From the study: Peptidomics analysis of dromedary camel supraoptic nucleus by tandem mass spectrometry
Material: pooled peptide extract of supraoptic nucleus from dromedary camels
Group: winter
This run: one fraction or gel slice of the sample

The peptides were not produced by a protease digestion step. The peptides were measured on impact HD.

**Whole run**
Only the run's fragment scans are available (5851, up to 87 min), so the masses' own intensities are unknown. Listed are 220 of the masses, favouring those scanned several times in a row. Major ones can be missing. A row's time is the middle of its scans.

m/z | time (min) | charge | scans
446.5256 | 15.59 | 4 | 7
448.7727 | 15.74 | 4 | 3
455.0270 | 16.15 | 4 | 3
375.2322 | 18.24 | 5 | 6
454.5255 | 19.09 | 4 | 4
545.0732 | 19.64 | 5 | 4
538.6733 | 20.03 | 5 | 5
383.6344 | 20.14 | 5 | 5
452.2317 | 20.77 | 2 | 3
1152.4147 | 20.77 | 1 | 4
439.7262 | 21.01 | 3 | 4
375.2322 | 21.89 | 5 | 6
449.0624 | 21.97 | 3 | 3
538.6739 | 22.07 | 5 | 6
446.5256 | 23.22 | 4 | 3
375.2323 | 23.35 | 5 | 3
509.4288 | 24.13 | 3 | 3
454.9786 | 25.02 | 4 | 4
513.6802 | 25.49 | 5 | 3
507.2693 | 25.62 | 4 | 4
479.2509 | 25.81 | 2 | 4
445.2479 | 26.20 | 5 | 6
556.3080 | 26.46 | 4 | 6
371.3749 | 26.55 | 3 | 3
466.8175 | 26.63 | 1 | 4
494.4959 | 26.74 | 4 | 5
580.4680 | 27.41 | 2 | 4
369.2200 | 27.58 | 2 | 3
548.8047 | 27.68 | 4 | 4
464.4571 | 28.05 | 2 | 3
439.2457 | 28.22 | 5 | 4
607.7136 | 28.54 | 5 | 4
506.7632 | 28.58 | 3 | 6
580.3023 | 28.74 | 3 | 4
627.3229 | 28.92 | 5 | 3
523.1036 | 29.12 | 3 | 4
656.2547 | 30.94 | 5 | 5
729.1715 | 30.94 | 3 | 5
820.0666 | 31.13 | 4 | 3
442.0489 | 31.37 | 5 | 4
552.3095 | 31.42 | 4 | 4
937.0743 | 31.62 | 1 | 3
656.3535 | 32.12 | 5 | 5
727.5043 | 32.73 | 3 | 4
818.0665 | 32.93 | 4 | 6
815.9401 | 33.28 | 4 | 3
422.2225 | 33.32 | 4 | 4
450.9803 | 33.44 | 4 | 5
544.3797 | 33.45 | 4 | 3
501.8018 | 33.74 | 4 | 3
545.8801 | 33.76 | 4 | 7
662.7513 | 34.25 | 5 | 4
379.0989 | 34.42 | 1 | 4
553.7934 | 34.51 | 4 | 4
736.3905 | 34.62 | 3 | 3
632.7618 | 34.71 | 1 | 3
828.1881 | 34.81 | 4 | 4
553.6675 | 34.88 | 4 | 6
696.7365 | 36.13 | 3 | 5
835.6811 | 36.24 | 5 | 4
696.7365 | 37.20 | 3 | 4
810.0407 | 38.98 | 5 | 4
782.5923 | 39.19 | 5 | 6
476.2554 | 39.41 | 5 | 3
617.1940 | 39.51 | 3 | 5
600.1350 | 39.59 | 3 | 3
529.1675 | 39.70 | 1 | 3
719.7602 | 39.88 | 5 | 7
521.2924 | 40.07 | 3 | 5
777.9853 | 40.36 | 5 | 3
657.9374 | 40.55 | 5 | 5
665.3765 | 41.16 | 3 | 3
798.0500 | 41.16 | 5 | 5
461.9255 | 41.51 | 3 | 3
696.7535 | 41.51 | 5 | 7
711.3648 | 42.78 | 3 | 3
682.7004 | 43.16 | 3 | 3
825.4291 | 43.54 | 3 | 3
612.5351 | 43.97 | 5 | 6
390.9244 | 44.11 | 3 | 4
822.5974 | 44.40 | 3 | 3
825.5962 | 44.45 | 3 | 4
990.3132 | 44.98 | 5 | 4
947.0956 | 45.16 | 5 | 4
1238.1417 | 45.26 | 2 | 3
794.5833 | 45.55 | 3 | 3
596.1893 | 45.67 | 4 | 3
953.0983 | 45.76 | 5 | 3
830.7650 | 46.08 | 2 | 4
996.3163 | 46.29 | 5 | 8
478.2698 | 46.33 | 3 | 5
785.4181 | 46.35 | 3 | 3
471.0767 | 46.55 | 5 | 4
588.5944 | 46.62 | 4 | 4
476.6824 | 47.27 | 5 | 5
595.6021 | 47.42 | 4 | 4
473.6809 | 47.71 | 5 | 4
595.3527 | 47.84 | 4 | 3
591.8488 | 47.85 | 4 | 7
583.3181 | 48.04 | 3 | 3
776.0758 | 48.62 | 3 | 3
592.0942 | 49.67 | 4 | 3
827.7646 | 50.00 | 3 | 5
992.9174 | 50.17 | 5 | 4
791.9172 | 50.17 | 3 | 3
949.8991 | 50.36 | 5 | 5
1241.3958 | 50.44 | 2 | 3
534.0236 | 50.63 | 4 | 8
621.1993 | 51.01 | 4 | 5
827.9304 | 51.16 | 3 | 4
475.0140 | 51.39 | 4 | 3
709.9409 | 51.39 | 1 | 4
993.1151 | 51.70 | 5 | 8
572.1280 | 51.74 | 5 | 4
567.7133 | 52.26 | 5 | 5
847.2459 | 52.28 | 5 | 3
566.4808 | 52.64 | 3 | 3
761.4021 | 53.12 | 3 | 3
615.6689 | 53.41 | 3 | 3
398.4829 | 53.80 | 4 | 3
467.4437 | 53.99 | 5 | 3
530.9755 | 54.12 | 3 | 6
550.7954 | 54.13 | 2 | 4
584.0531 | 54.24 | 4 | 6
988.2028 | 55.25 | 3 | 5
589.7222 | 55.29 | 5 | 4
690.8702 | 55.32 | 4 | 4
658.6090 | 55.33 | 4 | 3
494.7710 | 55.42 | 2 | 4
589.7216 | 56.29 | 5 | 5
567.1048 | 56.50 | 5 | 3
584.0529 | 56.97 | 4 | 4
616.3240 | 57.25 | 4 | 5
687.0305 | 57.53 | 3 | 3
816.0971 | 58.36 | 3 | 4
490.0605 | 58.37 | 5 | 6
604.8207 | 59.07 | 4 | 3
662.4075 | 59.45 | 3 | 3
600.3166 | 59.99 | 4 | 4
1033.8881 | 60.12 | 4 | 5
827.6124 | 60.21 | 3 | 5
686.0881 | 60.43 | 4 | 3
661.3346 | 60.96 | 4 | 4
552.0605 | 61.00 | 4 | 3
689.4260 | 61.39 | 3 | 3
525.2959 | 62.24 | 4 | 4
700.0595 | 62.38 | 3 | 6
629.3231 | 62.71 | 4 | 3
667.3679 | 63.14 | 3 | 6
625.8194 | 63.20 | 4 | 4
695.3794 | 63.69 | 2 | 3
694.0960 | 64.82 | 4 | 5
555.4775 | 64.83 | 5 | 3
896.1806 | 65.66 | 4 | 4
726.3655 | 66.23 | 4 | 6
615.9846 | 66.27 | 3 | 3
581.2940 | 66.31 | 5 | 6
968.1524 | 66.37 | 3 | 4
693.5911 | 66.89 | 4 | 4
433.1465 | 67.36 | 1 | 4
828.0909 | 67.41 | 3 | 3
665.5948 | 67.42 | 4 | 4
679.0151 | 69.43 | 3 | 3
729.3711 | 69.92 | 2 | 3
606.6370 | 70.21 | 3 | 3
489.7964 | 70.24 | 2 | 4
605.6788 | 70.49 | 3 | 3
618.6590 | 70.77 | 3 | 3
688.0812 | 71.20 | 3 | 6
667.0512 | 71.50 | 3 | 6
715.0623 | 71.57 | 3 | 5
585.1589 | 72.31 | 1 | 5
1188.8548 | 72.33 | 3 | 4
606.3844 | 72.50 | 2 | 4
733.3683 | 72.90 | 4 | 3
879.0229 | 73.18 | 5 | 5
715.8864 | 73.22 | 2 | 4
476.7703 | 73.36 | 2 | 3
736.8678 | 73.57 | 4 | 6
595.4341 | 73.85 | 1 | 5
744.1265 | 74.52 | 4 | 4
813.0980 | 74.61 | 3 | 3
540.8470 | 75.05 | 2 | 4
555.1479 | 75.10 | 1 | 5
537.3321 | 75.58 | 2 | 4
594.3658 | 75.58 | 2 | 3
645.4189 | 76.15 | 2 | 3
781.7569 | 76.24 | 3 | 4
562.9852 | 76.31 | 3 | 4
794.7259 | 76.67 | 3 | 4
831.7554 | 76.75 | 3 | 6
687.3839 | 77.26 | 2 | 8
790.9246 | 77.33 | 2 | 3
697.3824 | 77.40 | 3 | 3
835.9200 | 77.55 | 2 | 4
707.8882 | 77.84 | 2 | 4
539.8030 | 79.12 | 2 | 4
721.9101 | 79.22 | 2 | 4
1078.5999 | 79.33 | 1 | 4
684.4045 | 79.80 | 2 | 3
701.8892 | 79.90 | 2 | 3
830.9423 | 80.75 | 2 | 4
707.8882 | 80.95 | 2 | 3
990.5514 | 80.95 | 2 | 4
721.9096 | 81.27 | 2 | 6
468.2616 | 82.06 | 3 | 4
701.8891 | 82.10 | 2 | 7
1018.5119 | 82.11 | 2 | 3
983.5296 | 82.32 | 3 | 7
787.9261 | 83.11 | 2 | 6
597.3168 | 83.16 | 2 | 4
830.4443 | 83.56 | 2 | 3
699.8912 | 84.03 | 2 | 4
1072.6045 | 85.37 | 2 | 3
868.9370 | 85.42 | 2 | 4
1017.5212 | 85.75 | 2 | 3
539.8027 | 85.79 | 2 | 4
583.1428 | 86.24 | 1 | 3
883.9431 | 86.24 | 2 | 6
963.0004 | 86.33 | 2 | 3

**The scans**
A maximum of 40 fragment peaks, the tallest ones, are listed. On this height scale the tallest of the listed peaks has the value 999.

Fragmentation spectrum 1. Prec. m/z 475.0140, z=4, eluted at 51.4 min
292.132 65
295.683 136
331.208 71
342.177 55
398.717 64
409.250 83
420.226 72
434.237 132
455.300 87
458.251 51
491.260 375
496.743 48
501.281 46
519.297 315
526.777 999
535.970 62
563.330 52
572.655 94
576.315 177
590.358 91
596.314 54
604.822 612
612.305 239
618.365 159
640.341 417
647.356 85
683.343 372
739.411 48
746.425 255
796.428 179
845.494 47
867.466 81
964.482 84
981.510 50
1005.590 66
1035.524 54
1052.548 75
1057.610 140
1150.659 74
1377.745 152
Peptide: YQKVVAGVANALAHRYH
How sure: 0.99
Protein: Hemoglobin subunit beta (HBB, P68231) (or a close relative)
Peak identities:
y9(2+) 526.777
y11(2+) 604.822
y12(2+) 640.341
y8(2+) 491.260
y5 683.343
b4 519.297
b7 746.425
y4 612.305
y6 796.428
y10(2+) 576.315
b5 618.365
y7(2+) 434.237
int QKVV 455.300
y8-NH3 964.482
y7 867.466
y9 1052.548
b3 420.226
b2 292.132
y6(2+) 398.717
y15(3+) 535.970
y5(2+) 342.177
y11-NH3(2+) 596.314
y9-NH3 1035.524
y8 981.510
y14(2+) 739.411
b8 845.494
b4-H2O 501.281

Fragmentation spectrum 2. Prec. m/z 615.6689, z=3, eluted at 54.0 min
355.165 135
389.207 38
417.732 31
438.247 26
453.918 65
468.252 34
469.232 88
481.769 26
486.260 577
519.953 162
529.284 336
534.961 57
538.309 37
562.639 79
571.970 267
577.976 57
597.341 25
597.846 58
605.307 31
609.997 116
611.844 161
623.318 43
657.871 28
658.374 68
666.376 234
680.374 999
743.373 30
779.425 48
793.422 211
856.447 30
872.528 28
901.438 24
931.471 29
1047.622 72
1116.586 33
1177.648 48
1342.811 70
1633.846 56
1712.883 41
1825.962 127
Peptide: VRTGTYRQLFHPEQL
How sure: 0.99
Protein: Tubulin alpha chain (Cadr_000016892, A0A5N4DF99)
Peak identities:
b11(2+) 680.374
y4 486.260
b13(2+) 793.422
b10(2+) 611.844
int PEQ 355.165
precursor-NH3(3+) 609.997
y4-NH3 469.232
y5 623.318
y3 389.207
b9(2+) 538.309
y4-H2O 468.252
b7(2+) 417.732
y5-H2O 605.307
b8(2+) 481.769

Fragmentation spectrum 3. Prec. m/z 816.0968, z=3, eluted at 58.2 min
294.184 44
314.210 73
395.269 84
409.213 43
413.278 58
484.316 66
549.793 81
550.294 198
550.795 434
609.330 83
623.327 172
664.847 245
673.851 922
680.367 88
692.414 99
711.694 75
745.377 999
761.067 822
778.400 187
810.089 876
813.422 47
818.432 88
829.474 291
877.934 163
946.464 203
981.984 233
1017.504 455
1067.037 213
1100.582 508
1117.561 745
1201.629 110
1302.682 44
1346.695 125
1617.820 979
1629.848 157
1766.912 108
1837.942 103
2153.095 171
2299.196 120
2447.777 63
Peptide: LVTVAAHHPGDFTPSVHASLDKF
How sure: 0.99
Protein: Hemoglobin subunit alpha (HBA, P63106) (or a close relative)
Peak identities:
y21(3+) 745.377
b13(2+) 673.851
precursor-H2O(3+) 810.089
y21(2+) 1117.561
y10 1100.582
y19(2+) 1017.504
y10(2+) 550.795
b8 829.474
b13-H2O(2+) 664.847
y18(2+) 981.984
y20(2+) 1067.037
y17(2+) 946.464
y22(3+) 778.400
b12(2+) 623.327
b21 2153.095
y16(2+) 877.934
b16 1629.848
b13 1346.695
y11 1201.629
b17 1766.912
b18 1837.942
b7 692.414
y6 680.367
b4-H2O 395.269
y5 609.330
b11(2+) 549.793
y20(3+) 711.694
b3 314.210
b5 484.316
b4 413.278
y2 294.184
y3 409.213

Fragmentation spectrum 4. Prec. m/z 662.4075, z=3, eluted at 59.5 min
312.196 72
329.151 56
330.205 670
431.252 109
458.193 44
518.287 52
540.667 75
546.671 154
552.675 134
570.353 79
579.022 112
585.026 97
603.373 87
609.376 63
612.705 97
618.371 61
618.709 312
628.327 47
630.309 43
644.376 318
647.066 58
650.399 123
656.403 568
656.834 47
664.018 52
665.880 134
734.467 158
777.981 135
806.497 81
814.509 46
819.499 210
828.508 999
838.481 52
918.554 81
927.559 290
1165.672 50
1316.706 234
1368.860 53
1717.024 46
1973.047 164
Peptide: ILVRYTKRLPQVSTPTL
How sure: 0.90
Protein: Albumin (Cadr_000001877, A0A5N4EFP0)
Peak identities:
b14(2+) 828.508
y3 330.205
precursor-H2O(3+) 656.403
b16(2+) 927.559
b14-H2O(2+) 819.499
b12(2+) 734.467
b13(2+) 777.981
y4 431.252
b16-H2O(2+) 918.554
y3-H2O 312.196
b11 1368.860
y5 518.287

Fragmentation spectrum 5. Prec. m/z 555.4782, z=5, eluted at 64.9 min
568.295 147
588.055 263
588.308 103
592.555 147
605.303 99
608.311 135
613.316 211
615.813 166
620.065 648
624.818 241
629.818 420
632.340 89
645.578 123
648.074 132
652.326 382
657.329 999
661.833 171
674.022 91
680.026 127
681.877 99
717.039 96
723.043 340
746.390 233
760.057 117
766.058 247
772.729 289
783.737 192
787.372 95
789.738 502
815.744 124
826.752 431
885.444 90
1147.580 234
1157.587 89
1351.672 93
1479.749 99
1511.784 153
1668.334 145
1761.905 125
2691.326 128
Peptide: [Acetyl]-SQAEFEKAAEEVKHLKTKPADDEM
How sure: 0.55
Protein: Acyl-CoA-binding protein (Cadr_000006694, A0A5N4E7I5), if the peptide is right
Peak identities:
y20(3+) 772.729
y10 1147.580
y13 1511.784
y21(3+) 815.744
y15(2+) 885.444

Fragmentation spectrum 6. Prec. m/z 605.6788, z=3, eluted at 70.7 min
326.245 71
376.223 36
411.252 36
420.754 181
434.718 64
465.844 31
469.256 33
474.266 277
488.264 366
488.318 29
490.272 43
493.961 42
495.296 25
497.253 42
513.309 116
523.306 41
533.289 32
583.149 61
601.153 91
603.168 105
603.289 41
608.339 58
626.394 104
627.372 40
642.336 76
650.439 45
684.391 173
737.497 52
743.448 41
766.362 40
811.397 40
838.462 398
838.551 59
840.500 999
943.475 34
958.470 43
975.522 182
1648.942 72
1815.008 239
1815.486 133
Peptide: [Gln->pyro-Glu]-QFRVIGPGHPIRALVGD
How sure: 0.90
Protein: Myelin-oligodendrocyte glycoprotein (Cadr_000022171, A0A5N4CT17)
Peak identities:
y8 840.500
b8 838.462
b9(2+) 488.264
y5 474.266
precursor 1815.008
b9 975.522
y8(2+) 420.754
b6 684.391
int PIRALV 650.439
b4-NH3 497.253
y7 743.448
b5 627.372

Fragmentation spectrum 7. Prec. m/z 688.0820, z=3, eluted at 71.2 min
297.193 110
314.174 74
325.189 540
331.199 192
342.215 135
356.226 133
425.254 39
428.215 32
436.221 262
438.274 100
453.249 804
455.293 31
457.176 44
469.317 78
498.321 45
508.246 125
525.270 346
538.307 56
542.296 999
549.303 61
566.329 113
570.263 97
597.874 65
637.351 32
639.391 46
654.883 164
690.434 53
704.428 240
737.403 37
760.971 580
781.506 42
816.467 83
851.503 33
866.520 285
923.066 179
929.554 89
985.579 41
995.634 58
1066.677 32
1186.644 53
Peptide: NKLLGRVTIAQGGVLPNIQA
How sure: 0.99
Protein: a variant or close relative of Histone H4 (Cadr_000022263, A0A5N4CQI7)
Peak identities:
y5 542.296
int PNIQ 453.249
b15(2+) 760.971
int LPN 325.189
y5-NH3 525.270
b17(2+) 866.520
b14(2+) 704.428
y3 331.199
b18(2+) 923.066
b13(2+) 654.883
b3 356.226
int LPNI 438.274
b4 469.317
y3-NH3 314.174
b11(2+) 597.874
b9 995.634
b9(2+) 498.321
b7 781.506
y4-NH3 428.215
b10 1066.677

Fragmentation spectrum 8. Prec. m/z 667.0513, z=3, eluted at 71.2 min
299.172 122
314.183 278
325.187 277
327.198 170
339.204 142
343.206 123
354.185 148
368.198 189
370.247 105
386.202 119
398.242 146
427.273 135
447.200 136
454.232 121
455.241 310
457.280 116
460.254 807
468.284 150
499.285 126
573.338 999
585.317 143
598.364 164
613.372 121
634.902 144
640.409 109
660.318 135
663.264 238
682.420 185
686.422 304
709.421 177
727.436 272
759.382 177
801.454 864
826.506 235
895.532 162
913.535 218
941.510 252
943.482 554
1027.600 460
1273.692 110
Peptide: LVGGASLKPEFVDIINAKQ
How sure: 0.90
Protein: Triosephosphate isomerase (Cadr_000029358, A0A5N4C6L9)
Peak identities:
y5 573.338
y7 801.454
y4 460.254
y6 686.422
int NAK 314.183
b8-NH3 709.421
b4 327.198
b7 598.364
int LKPE 468.284
b5 398.242
int INA 299.172
y11 1273.692
a5 370.247

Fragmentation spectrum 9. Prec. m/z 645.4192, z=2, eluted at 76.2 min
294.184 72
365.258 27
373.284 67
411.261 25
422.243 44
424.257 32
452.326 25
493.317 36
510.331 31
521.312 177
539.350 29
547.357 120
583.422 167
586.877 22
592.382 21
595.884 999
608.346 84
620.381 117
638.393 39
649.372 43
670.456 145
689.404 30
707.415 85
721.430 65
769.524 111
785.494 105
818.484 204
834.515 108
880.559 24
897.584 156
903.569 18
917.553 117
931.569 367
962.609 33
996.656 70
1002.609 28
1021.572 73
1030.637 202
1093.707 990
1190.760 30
Peptide: VPPVQVSPLIKL
How sure: 0.99
Protein: ATP synthase F(0) complex subunit e, mitochondrial (Cadr_000002413, A0A5N4EFB2)
Peak identities:
y11(2+) 595.884
y10 1093.707
b10 1030.637
b5 521.312
y5 583.422
y8 897.584
y6 670.456
y10(2+) 547.357
b6 620.381
b9 917.553
y7 769.524
b7 707.415
int PPVQVS 608.346
b3 294.184
y9 996.656
y3 373.284
int PPVQ 422.243
a5 493.317
int PVQV 424.257
y11 1190.760
b7-H2O 689.404
int SPLI 411.261
int PLIK 452.326
y8-NH3 880.559
y11-H2O(2+) 586.877
a6 592.382

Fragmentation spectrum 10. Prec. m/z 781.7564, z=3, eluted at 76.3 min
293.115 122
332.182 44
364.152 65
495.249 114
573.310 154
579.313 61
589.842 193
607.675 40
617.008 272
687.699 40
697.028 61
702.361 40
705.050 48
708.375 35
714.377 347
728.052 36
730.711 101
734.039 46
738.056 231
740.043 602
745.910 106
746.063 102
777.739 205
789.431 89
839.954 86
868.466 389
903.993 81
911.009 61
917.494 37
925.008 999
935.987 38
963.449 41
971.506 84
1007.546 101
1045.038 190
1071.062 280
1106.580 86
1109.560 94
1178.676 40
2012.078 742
Peptide: YTAKGLFRAAVPSGASTGIYEAL
How sure: 0.90
Protein: Enolase (Cadr_000013178, A0A5N4DC45)
Peak identities:
b19(2+) 925.008
b20 2012.078
b18(2+) 868.466
b21(2+) 1071.062
b11(2+) 589.842
int YE 293.115
y4 495.249
b15(2+) 745.910
b16(2+) 789.431
b17(2+) 839.954
b22(2+) 1106.580
int YEA 364.152
y3 332.182
b11 1178.676

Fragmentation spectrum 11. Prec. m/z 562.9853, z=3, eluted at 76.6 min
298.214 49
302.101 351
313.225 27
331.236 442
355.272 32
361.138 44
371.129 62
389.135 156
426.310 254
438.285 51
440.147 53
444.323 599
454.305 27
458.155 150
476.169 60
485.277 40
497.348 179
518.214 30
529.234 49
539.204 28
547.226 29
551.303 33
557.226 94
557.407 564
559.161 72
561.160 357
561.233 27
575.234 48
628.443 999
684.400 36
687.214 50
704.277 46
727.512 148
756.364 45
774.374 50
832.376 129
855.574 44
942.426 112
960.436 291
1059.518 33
Peptide: DADSSVEKQVALLKAL
How sure: 0.99
Protein: Protachykinin-1 (Cadr_000007987, A0A5N4E050)
Peak identities:
y6 628.443
y4 444.323
y5 557.407
y3 331.236
b3 302.101
b9 960.436
y4-H2O 426.310
b4 389.135
b5-H2O 458.155
y7 727.512
b8 832.376
b9-H2O 942.426
b6-H2O 557.226
b4-H2O 371.129
b5 476.169
int ALL 298.214
b6 575.234
b7 704.277
a4 361.138
y8 855.574
int VEKQ 485.277
b10 1059.518
int LLK 355.272
y3-H2O 313.225

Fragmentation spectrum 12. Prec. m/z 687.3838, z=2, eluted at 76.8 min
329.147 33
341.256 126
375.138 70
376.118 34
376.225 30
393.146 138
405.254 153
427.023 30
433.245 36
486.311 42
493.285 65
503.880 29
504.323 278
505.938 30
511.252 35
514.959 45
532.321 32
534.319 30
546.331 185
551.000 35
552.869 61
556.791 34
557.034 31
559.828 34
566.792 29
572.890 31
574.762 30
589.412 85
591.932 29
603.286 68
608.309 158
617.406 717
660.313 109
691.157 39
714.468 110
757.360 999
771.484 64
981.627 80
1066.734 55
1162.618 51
Peptide: VIKYLPGPLQDM
How sure: 0.50
Alternatives: VLKYLPGPLQDM 0.50
Protein: Complexin-1 (Cadr_000002409, A0A5N4EI57)
Peak identities for the first candidate:
y7 757.360
b5 617.406
b4 504.323
b10-H2O(2+) 546.331
int PGPLQD 608.309
int IKY 405.254
y3 393.146
b3 341.256
b6 714.468
y6 660.313
a5 589.412
b9 981.627
y3-H2O 375.138
y5 603.286
int PGPLQ 493.285
b7 771.484
b4-H2O 486.311
y3-NH3 376.118

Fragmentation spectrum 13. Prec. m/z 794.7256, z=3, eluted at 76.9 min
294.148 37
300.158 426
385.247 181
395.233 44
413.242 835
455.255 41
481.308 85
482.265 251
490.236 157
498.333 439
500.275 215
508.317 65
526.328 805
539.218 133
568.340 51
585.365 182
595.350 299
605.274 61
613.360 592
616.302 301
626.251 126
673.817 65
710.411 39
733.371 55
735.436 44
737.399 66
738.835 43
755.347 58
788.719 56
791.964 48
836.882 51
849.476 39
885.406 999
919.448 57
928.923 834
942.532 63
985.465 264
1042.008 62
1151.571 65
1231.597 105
Peptide: LGELLSPYYDPSQWKSSHFQ
How sure: 0.99
Protein: Secretogranin-1 (Cadr_000021421, A0A5N4CV86)
Peak identities:
y14(2+) 885.406
b4 413.242
y15(2+) 928.923
b5 526.328
b6 613.360
a5 498.333
b3 300.158
y10(2+) 616.302
b6-H2O 595.350
y16(2+) 985.465
a6 585.365
a4 385.247
int PYYD 539.218
y10 1231.597
y11(2+) 673.817
b5-H2O 508.317
b10 1151.571
y17(2+) 1042.008
y5 605.274
y12(2+) 755.347
y7 919.448
precursor-H2O(3+) 788.719
y6 733.371
y13(2+) 836.882
b4-H2O 395.233
b7 710.411
y2 294.148

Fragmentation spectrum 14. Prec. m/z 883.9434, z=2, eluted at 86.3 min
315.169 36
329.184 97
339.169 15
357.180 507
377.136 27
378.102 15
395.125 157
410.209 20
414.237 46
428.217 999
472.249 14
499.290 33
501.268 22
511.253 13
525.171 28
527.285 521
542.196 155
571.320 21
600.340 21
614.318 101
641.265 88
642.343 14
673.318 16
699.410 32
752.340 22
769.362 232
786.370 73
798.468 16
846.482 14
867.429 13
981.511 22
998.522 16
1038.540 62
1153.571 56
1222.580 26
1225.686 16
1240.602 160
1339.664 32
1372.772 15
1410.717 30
Peptide: [Acetyl]-ASGVAVSDGVIKVFNDM[Oxidation]
How sure: 0.99
Protein: Cofilin-1 (Cofilin-1, A0A5N4BXP5)
Peak identities:
b5 428.217
b6 527.285
b4 357.180
y6 769.362
y11 1240.602
y3 395.125
y4 542.196
b7 614.318
a4 329.184
y5 641.265
b9 786.370
y9 1038.540
y10 1153.571
int SGVA 315.169
a6 499.290
y12 1339.664
y13 1410.717
y4-NH3 525.171
y11-H2O 1222.580
y6-NH3 752.340
y8 981.511
b5-H2O 410.209
b13 1225.686
b11 998.522
b14 1372.772
b4-H2O 339.169
y3-NH3 378.102
b10-H2O 867.429
y9-NH3(2+) 511.253

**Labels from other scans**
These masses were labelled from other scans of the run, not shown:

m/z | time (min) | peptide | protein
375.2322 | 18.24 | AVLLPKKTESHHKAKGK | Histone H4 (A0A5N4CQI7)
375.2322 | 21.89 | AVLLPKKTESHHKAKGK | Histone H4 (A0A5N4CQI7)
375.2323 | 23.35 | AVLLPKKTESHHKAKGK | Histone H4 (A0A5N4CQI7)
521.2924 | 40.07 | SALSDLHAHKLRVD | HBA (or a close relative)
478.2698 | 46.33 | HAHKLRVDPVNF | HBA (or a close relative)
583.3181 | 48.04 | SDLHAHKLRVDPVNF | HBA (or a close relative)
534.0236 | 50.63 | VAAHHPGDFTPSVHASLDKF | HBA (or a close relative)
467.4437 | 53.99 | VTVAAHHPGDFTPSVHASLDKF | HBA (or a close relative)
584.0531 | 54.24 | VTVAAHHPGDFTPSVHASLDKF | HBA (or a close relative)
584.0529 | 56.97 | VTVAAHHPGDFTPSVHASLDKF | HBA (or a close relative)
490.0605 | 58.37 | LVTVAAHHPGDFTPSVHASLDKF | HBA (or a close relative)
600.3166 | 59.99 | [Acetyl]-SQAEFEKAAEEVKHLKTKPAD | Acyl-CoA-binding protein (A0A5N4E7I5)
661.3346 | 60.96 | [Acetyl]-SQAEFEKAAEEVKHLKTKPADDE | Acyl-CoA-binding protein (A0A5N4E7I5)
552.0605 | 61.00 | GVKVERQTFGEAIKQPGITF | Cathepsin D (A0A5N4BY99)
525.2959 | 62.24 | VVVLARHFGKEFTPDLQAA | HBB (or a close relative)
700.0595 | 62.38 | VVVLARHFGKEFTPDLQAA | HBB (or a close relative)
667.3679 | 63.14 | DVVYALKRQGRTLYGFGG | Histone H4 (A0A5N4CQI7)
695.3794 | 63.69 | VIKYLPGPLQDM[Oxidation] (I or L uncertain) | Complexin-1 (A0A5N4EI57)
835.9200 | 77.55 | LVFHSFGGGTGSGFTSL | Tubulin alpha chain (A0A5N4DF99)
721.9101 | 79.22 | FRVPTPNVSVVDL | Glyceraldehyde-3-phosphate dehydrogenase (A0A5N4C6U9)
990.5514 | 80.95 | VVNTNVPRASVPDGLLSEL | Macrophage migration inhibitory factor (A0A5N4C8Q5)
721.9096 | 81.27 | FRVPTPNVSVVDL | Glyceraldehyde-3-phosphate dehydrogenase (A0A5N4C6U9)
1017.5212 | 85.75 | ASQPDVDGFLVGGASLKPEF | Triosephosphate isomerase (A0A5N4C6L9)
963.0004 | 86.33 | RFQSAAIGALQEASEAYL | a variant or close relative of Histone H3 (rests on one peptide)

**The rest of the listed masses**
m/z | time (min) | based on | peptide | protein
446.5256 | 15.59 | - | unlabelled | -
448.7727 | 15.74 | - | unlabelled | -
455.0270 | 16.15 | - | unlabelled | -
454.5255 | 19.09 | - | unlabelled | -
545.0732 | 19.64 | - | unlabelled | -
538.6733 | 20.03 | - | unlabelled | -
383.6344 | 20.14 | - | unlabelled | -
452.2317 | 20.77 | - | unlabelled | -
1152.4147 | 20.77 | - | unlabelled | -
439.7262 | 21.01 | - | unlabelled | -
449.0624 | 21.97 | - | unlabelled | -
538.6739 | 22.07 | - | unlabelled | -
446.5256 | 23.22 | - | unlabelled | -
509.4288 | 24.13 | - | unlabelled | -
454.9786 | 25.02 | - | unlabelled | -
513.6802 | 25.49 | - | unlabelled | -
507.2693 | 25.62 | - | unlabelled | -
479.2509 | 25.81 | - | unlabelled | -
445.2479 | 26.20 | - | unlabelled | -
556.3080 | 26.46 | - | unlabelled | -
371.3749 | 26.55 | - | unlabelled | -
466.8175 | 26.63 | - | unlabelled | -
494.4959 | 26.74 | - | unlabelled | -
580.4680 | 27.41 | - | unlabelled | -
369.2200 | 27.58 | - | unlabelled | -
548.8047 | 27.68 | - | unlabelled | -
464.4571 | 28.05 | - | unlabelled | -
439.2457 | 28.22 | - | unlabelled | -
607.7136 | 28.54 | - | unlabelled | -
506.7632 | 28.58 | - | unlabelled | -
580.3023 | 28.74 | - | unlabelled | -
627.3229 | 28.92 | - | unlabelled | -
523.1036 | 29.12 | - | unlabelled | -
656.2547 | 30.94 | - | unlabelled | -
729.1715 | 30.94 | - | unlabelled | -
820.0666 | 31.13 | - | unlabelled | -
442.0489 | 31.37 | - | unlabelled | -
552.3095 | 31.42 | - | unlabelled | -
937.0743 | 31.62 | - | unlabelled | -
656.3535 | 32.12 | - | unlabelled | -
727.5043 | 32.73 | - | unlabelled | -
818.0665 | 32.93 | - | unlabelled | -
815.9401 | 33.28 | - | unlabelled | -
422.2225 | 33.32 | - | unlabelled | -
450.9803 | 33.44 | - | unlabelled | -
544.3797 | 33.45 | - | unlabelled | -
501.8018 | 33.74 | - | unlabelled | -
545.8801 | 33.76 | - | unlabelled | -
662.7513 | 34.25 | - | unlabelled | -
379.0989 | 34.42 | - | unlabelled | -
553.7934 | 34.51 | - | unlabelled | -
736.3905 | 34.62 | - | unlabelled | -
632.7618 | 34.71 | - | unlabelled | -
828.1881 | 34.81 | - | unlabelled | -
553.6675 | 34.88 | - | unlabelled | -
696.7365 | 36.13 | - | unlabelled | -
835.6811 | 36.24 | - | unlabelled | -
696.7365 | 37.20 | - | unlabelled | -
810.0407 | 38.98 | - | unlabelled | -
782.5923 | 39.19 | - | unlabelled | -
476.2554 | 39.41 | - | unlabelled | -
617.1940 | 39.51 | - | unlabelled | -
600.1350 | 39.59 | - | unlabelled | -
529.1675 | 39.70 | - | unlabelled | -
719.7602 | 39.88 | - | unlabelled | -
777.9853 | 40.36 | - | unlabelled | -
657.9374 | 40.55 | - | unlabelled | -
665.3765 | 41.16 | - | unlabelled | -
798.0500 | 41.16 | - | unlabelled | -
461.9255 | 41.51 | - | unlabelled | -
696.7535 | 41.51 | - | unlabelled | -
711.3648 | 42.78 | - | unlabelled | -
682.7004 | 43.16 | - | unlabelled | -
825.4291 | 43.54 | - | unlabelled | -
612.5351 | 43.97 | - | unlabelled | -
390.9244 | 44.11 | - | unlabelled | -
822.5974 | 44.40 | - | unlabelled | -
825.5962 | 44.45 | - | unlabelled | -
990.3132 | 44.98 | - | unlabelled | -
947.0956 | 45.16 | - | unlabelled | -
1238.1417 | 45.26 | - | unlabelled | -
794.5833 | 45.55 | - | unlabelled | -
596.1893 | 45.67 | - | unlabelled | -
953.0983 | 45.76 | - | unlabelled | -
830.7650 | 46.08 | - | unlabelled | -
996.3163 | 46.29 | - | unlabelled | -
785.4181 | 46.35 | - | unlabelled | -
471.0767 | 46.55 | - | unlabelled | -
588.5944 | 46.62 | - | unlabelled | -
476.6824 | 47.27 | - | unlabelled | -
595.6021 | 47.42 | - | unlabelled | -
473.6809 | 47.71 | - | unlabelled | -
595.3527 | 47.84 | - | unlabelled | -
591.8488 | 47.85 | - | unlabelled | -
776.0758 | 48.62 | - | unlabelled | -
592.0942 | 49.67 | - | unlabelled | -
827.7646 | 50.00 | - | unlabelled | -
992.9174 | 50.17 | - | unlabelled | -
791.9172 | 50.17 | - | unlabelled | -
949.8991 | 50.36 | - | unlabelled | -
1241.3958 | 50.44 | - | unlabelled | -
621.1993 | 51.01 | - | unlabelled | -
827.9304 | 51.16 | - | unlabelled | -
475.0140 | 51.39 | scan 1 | YQKVVAGVANALAHRYH | HBB (or a close relative)
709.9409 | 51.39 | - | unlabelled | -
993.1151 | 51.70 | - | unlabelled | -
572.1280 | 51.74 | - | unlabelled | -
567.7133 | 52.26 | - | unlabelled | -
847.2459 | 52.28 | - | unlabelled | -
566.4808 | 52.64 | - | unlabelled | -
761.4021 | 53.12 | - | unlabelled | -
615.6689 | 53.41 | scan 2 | VRTGTYRQLFHPEQL | Tubulin alpha chain (A0A5N4DF99)
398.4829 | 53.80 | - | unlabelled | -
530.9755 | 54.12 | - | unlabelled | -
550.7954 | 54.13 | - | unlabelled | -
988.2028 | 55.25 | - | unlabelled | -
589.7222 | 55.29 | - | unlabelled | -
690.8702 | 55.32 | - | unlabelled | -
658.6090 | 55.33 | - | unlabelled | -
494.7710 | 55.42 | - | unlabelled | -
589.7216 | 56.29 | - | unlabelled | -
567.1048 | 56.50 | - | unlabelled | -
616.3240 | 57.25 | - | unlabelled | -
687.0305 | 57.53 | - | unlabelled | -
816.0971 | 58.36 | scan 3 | LVTVAAHHPGDFTPSVHASLDKF | HBA (or a close relative)
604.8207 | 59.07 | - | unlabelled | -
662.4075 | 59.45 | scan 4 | ILVRYTKRLPQVSTPTL | Albumin (A0A5N4EFP0)
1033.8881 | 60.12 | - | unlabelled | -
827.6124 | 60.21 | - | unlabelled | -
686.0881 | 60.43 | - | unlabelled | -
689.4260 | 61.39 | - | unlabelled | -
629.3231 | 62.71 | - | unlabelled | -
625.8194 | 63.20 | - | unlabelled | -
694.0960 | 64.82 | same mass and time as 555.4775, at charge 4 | [Acetyl]-SQAEFEKAAEEVKHLKTKPADDEM (uncertain) | Acyl-CoA-binding protein (A0A5N4E7I5), if the peptide is right
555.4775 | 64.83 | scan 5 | [Acetyl]-SQAEFEKAAEEVKHLKTKPADDEM (uncertain) | Acyl-CoA-binding protein (A0A5N4E7I5), if the peptide is right
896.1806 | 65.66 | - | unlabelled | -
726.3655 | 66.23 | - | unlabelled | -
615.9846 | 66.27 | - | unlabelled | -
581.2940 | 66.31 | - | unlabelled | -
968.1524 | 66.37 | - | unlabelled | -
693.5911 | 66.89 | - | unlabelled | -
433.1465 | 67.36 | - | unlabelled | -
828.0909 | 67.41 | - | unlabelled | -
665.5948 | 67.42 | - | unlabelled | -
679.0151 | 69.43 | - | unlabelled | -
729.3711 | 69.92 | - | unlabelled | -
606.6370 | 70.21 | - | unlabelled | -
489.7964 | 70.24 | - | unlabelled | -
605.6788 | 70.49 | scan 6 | [Gln->pyro-Glu]-QFRVIGPGHPIRALVGD | Myelin-oligodendrocyte glycoprotein (A0A5N4CT17)
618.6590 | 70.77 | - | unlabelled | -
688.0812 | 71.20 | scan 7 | NKLLGRVTIAQGGVLPNIQA | a variant or close relative of Histone H4 (A0A5N4CQI7)
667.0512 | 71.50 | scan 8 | LVGGASLKPEFVDIINAKQ | Triosephosphate isomerase (A0A5N4C6L9)
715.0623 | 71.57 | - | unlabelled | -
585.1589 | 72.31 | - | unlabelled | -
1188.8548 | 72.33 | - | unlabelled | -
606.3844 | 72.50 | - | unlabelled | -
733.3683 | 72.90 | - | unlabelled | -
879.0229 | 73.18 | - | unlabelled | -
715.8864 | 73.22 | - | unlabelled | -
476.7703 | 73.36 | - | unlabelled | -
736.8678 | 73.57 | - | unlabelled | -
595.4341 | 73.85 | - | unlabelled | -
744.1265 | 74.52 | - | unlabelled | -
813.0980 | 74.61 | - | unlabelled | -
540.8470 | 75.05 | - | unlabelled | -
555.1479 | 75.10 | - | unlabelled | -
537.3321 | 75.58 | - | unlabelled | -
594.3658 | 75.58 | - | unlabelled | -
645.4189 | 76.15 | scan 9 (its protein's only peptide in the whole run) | VPPVQVSPLIKL | ATP synthase F(0) complex subunit e, mitochondrial (A0A5N4EFB2) (rests on one peptide)
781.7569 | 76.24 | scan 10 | YTAKGLFRAAVPSGASTGIYEAL | Enolase (A0A5N4DC45)
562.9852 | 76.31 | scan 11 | DADSSVEKQVALLKAL | Protachykinin-1 (A0A5N4E050)
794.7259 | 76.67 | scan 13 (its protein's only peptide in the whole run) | LGELLSPYYDPSQWKSSHFQ | Secretogranin-1 (A0A5N4CV86) (rests on one peptide)
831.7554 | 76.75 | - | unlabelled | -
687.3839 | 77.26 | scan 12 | VIKYLPGPLQDM (I or L uncertain) | Complexin-1 (A0A5N4EI57)
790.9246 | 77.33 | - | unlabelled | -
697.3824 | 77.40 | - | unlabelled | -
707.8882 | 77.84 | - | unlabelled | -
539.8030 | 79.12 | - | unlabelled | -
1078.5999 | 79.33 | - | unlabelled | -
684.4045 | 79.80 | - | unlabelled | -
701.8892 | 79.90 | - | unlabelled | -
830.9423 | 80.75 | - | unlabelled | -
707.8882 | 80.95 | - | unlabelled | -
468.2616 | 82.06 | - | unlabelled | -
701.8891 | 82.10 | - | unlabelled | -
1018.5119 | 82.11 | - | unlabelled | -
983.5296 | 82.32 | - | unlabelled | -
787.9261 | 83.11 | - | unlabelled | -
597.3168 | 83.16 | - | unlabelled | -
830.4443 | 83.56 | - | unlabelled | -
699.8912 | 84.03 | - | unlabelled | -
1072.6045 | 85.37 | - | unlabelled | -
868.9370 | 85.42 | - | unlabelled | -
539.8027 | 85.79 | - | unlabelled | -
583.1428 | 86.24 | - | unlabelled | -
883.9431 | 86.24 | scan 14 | [Acetyl]-ASGVAVSDGVIKVFNDM[Oxidation] | Cofilin-1

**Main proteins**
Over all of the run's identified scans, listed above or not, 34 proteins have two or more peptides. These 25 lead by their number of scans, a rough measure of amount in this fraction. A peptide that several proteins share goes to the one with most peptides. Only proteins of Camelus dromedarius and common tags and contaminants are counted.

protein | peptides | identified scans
Histone H4 (Cadr_000022263, A0A5N4CQI7) | 8 | 139
Hemoglobin subunit alpha (HBA, P63106) | 14 | 88
Acyl-CoA-binding protein (Cadr_000006694, A0A5N4E7I5) | 9 | 31
Hemoglobin subunit beta (HBB, P68231) | 4 | 24
Cathepsin D (Cadr_000030493, A0A5N4BY99) | 6 | 17
Complexin-1 (Cadr_000002409, A0A5N4EI57) | 4 | 15
Enolase (Cadr_000013178, A0A5N4DC45) | 5 | 14
Triosephosphate isomerase (Cadr_000029358, A0A5N4C6L9) | 3 | 13
Superoxide dismutase (MnSOD, A0A0E3Z5I3) | 3 | 12
Glyceraldehyde-3-phosphate dehydrogenase (Cadr_000029373, A0A5N4C6U9) | 2 | 11
Phosphoglycerate mutase (Cadr_000009383, A0A5N4DKB4) | 2 | 11
Tubulin alpha chain (Cadr_000016892, A0A5N4DF99) | 4 | 10
Histone H4 (Cadr_000022244, A0A5N4CT25) | 3 | 10
Myelin-oligodendrocyte glycoprotein (Cadr_000022171, A0A5N4CT17) | 5 | 8
Peroxiredoxin-5, mitochondrial (Cadr_000006807, A0A5N4E5Q3) | 3 | 7
Cofilin-1 (Cofilin-1, A0A5N4BXP5) | 2 | 7
Malate dehydrogenase (Cadr_000023726, A0A5N4CXG3) | 2 | 6
Protachykinin-1 (Cadr_000007987, A0A5N4E050) | 2 | 6
Macrophage migration inhibitory factor (Cadr_000028313, A0A5N4C8Q5) | 2 | 6
Albumin (Cadr_000001877, A0A5N4EFP0) | 2 | 5
Secretogranin-2 (Cadr_000007419, A0A5N4E709) | 3 | 4
Phosphoglycerate kinase (Cadr_000003108, A0A5N4C286) | 3 | 4
Microtubule-associated protein (Cadr_000019613, A0A5N4D0Z7) | 2 | 4
2',3'-cyclic-nucleotide 3'-phosphodiesterase (Cadr_000019595, A0A5N4D494) | 2 | 4
Pyruvate kinase (Cadr_000026320, A0A5N4CF40) | 2 | 4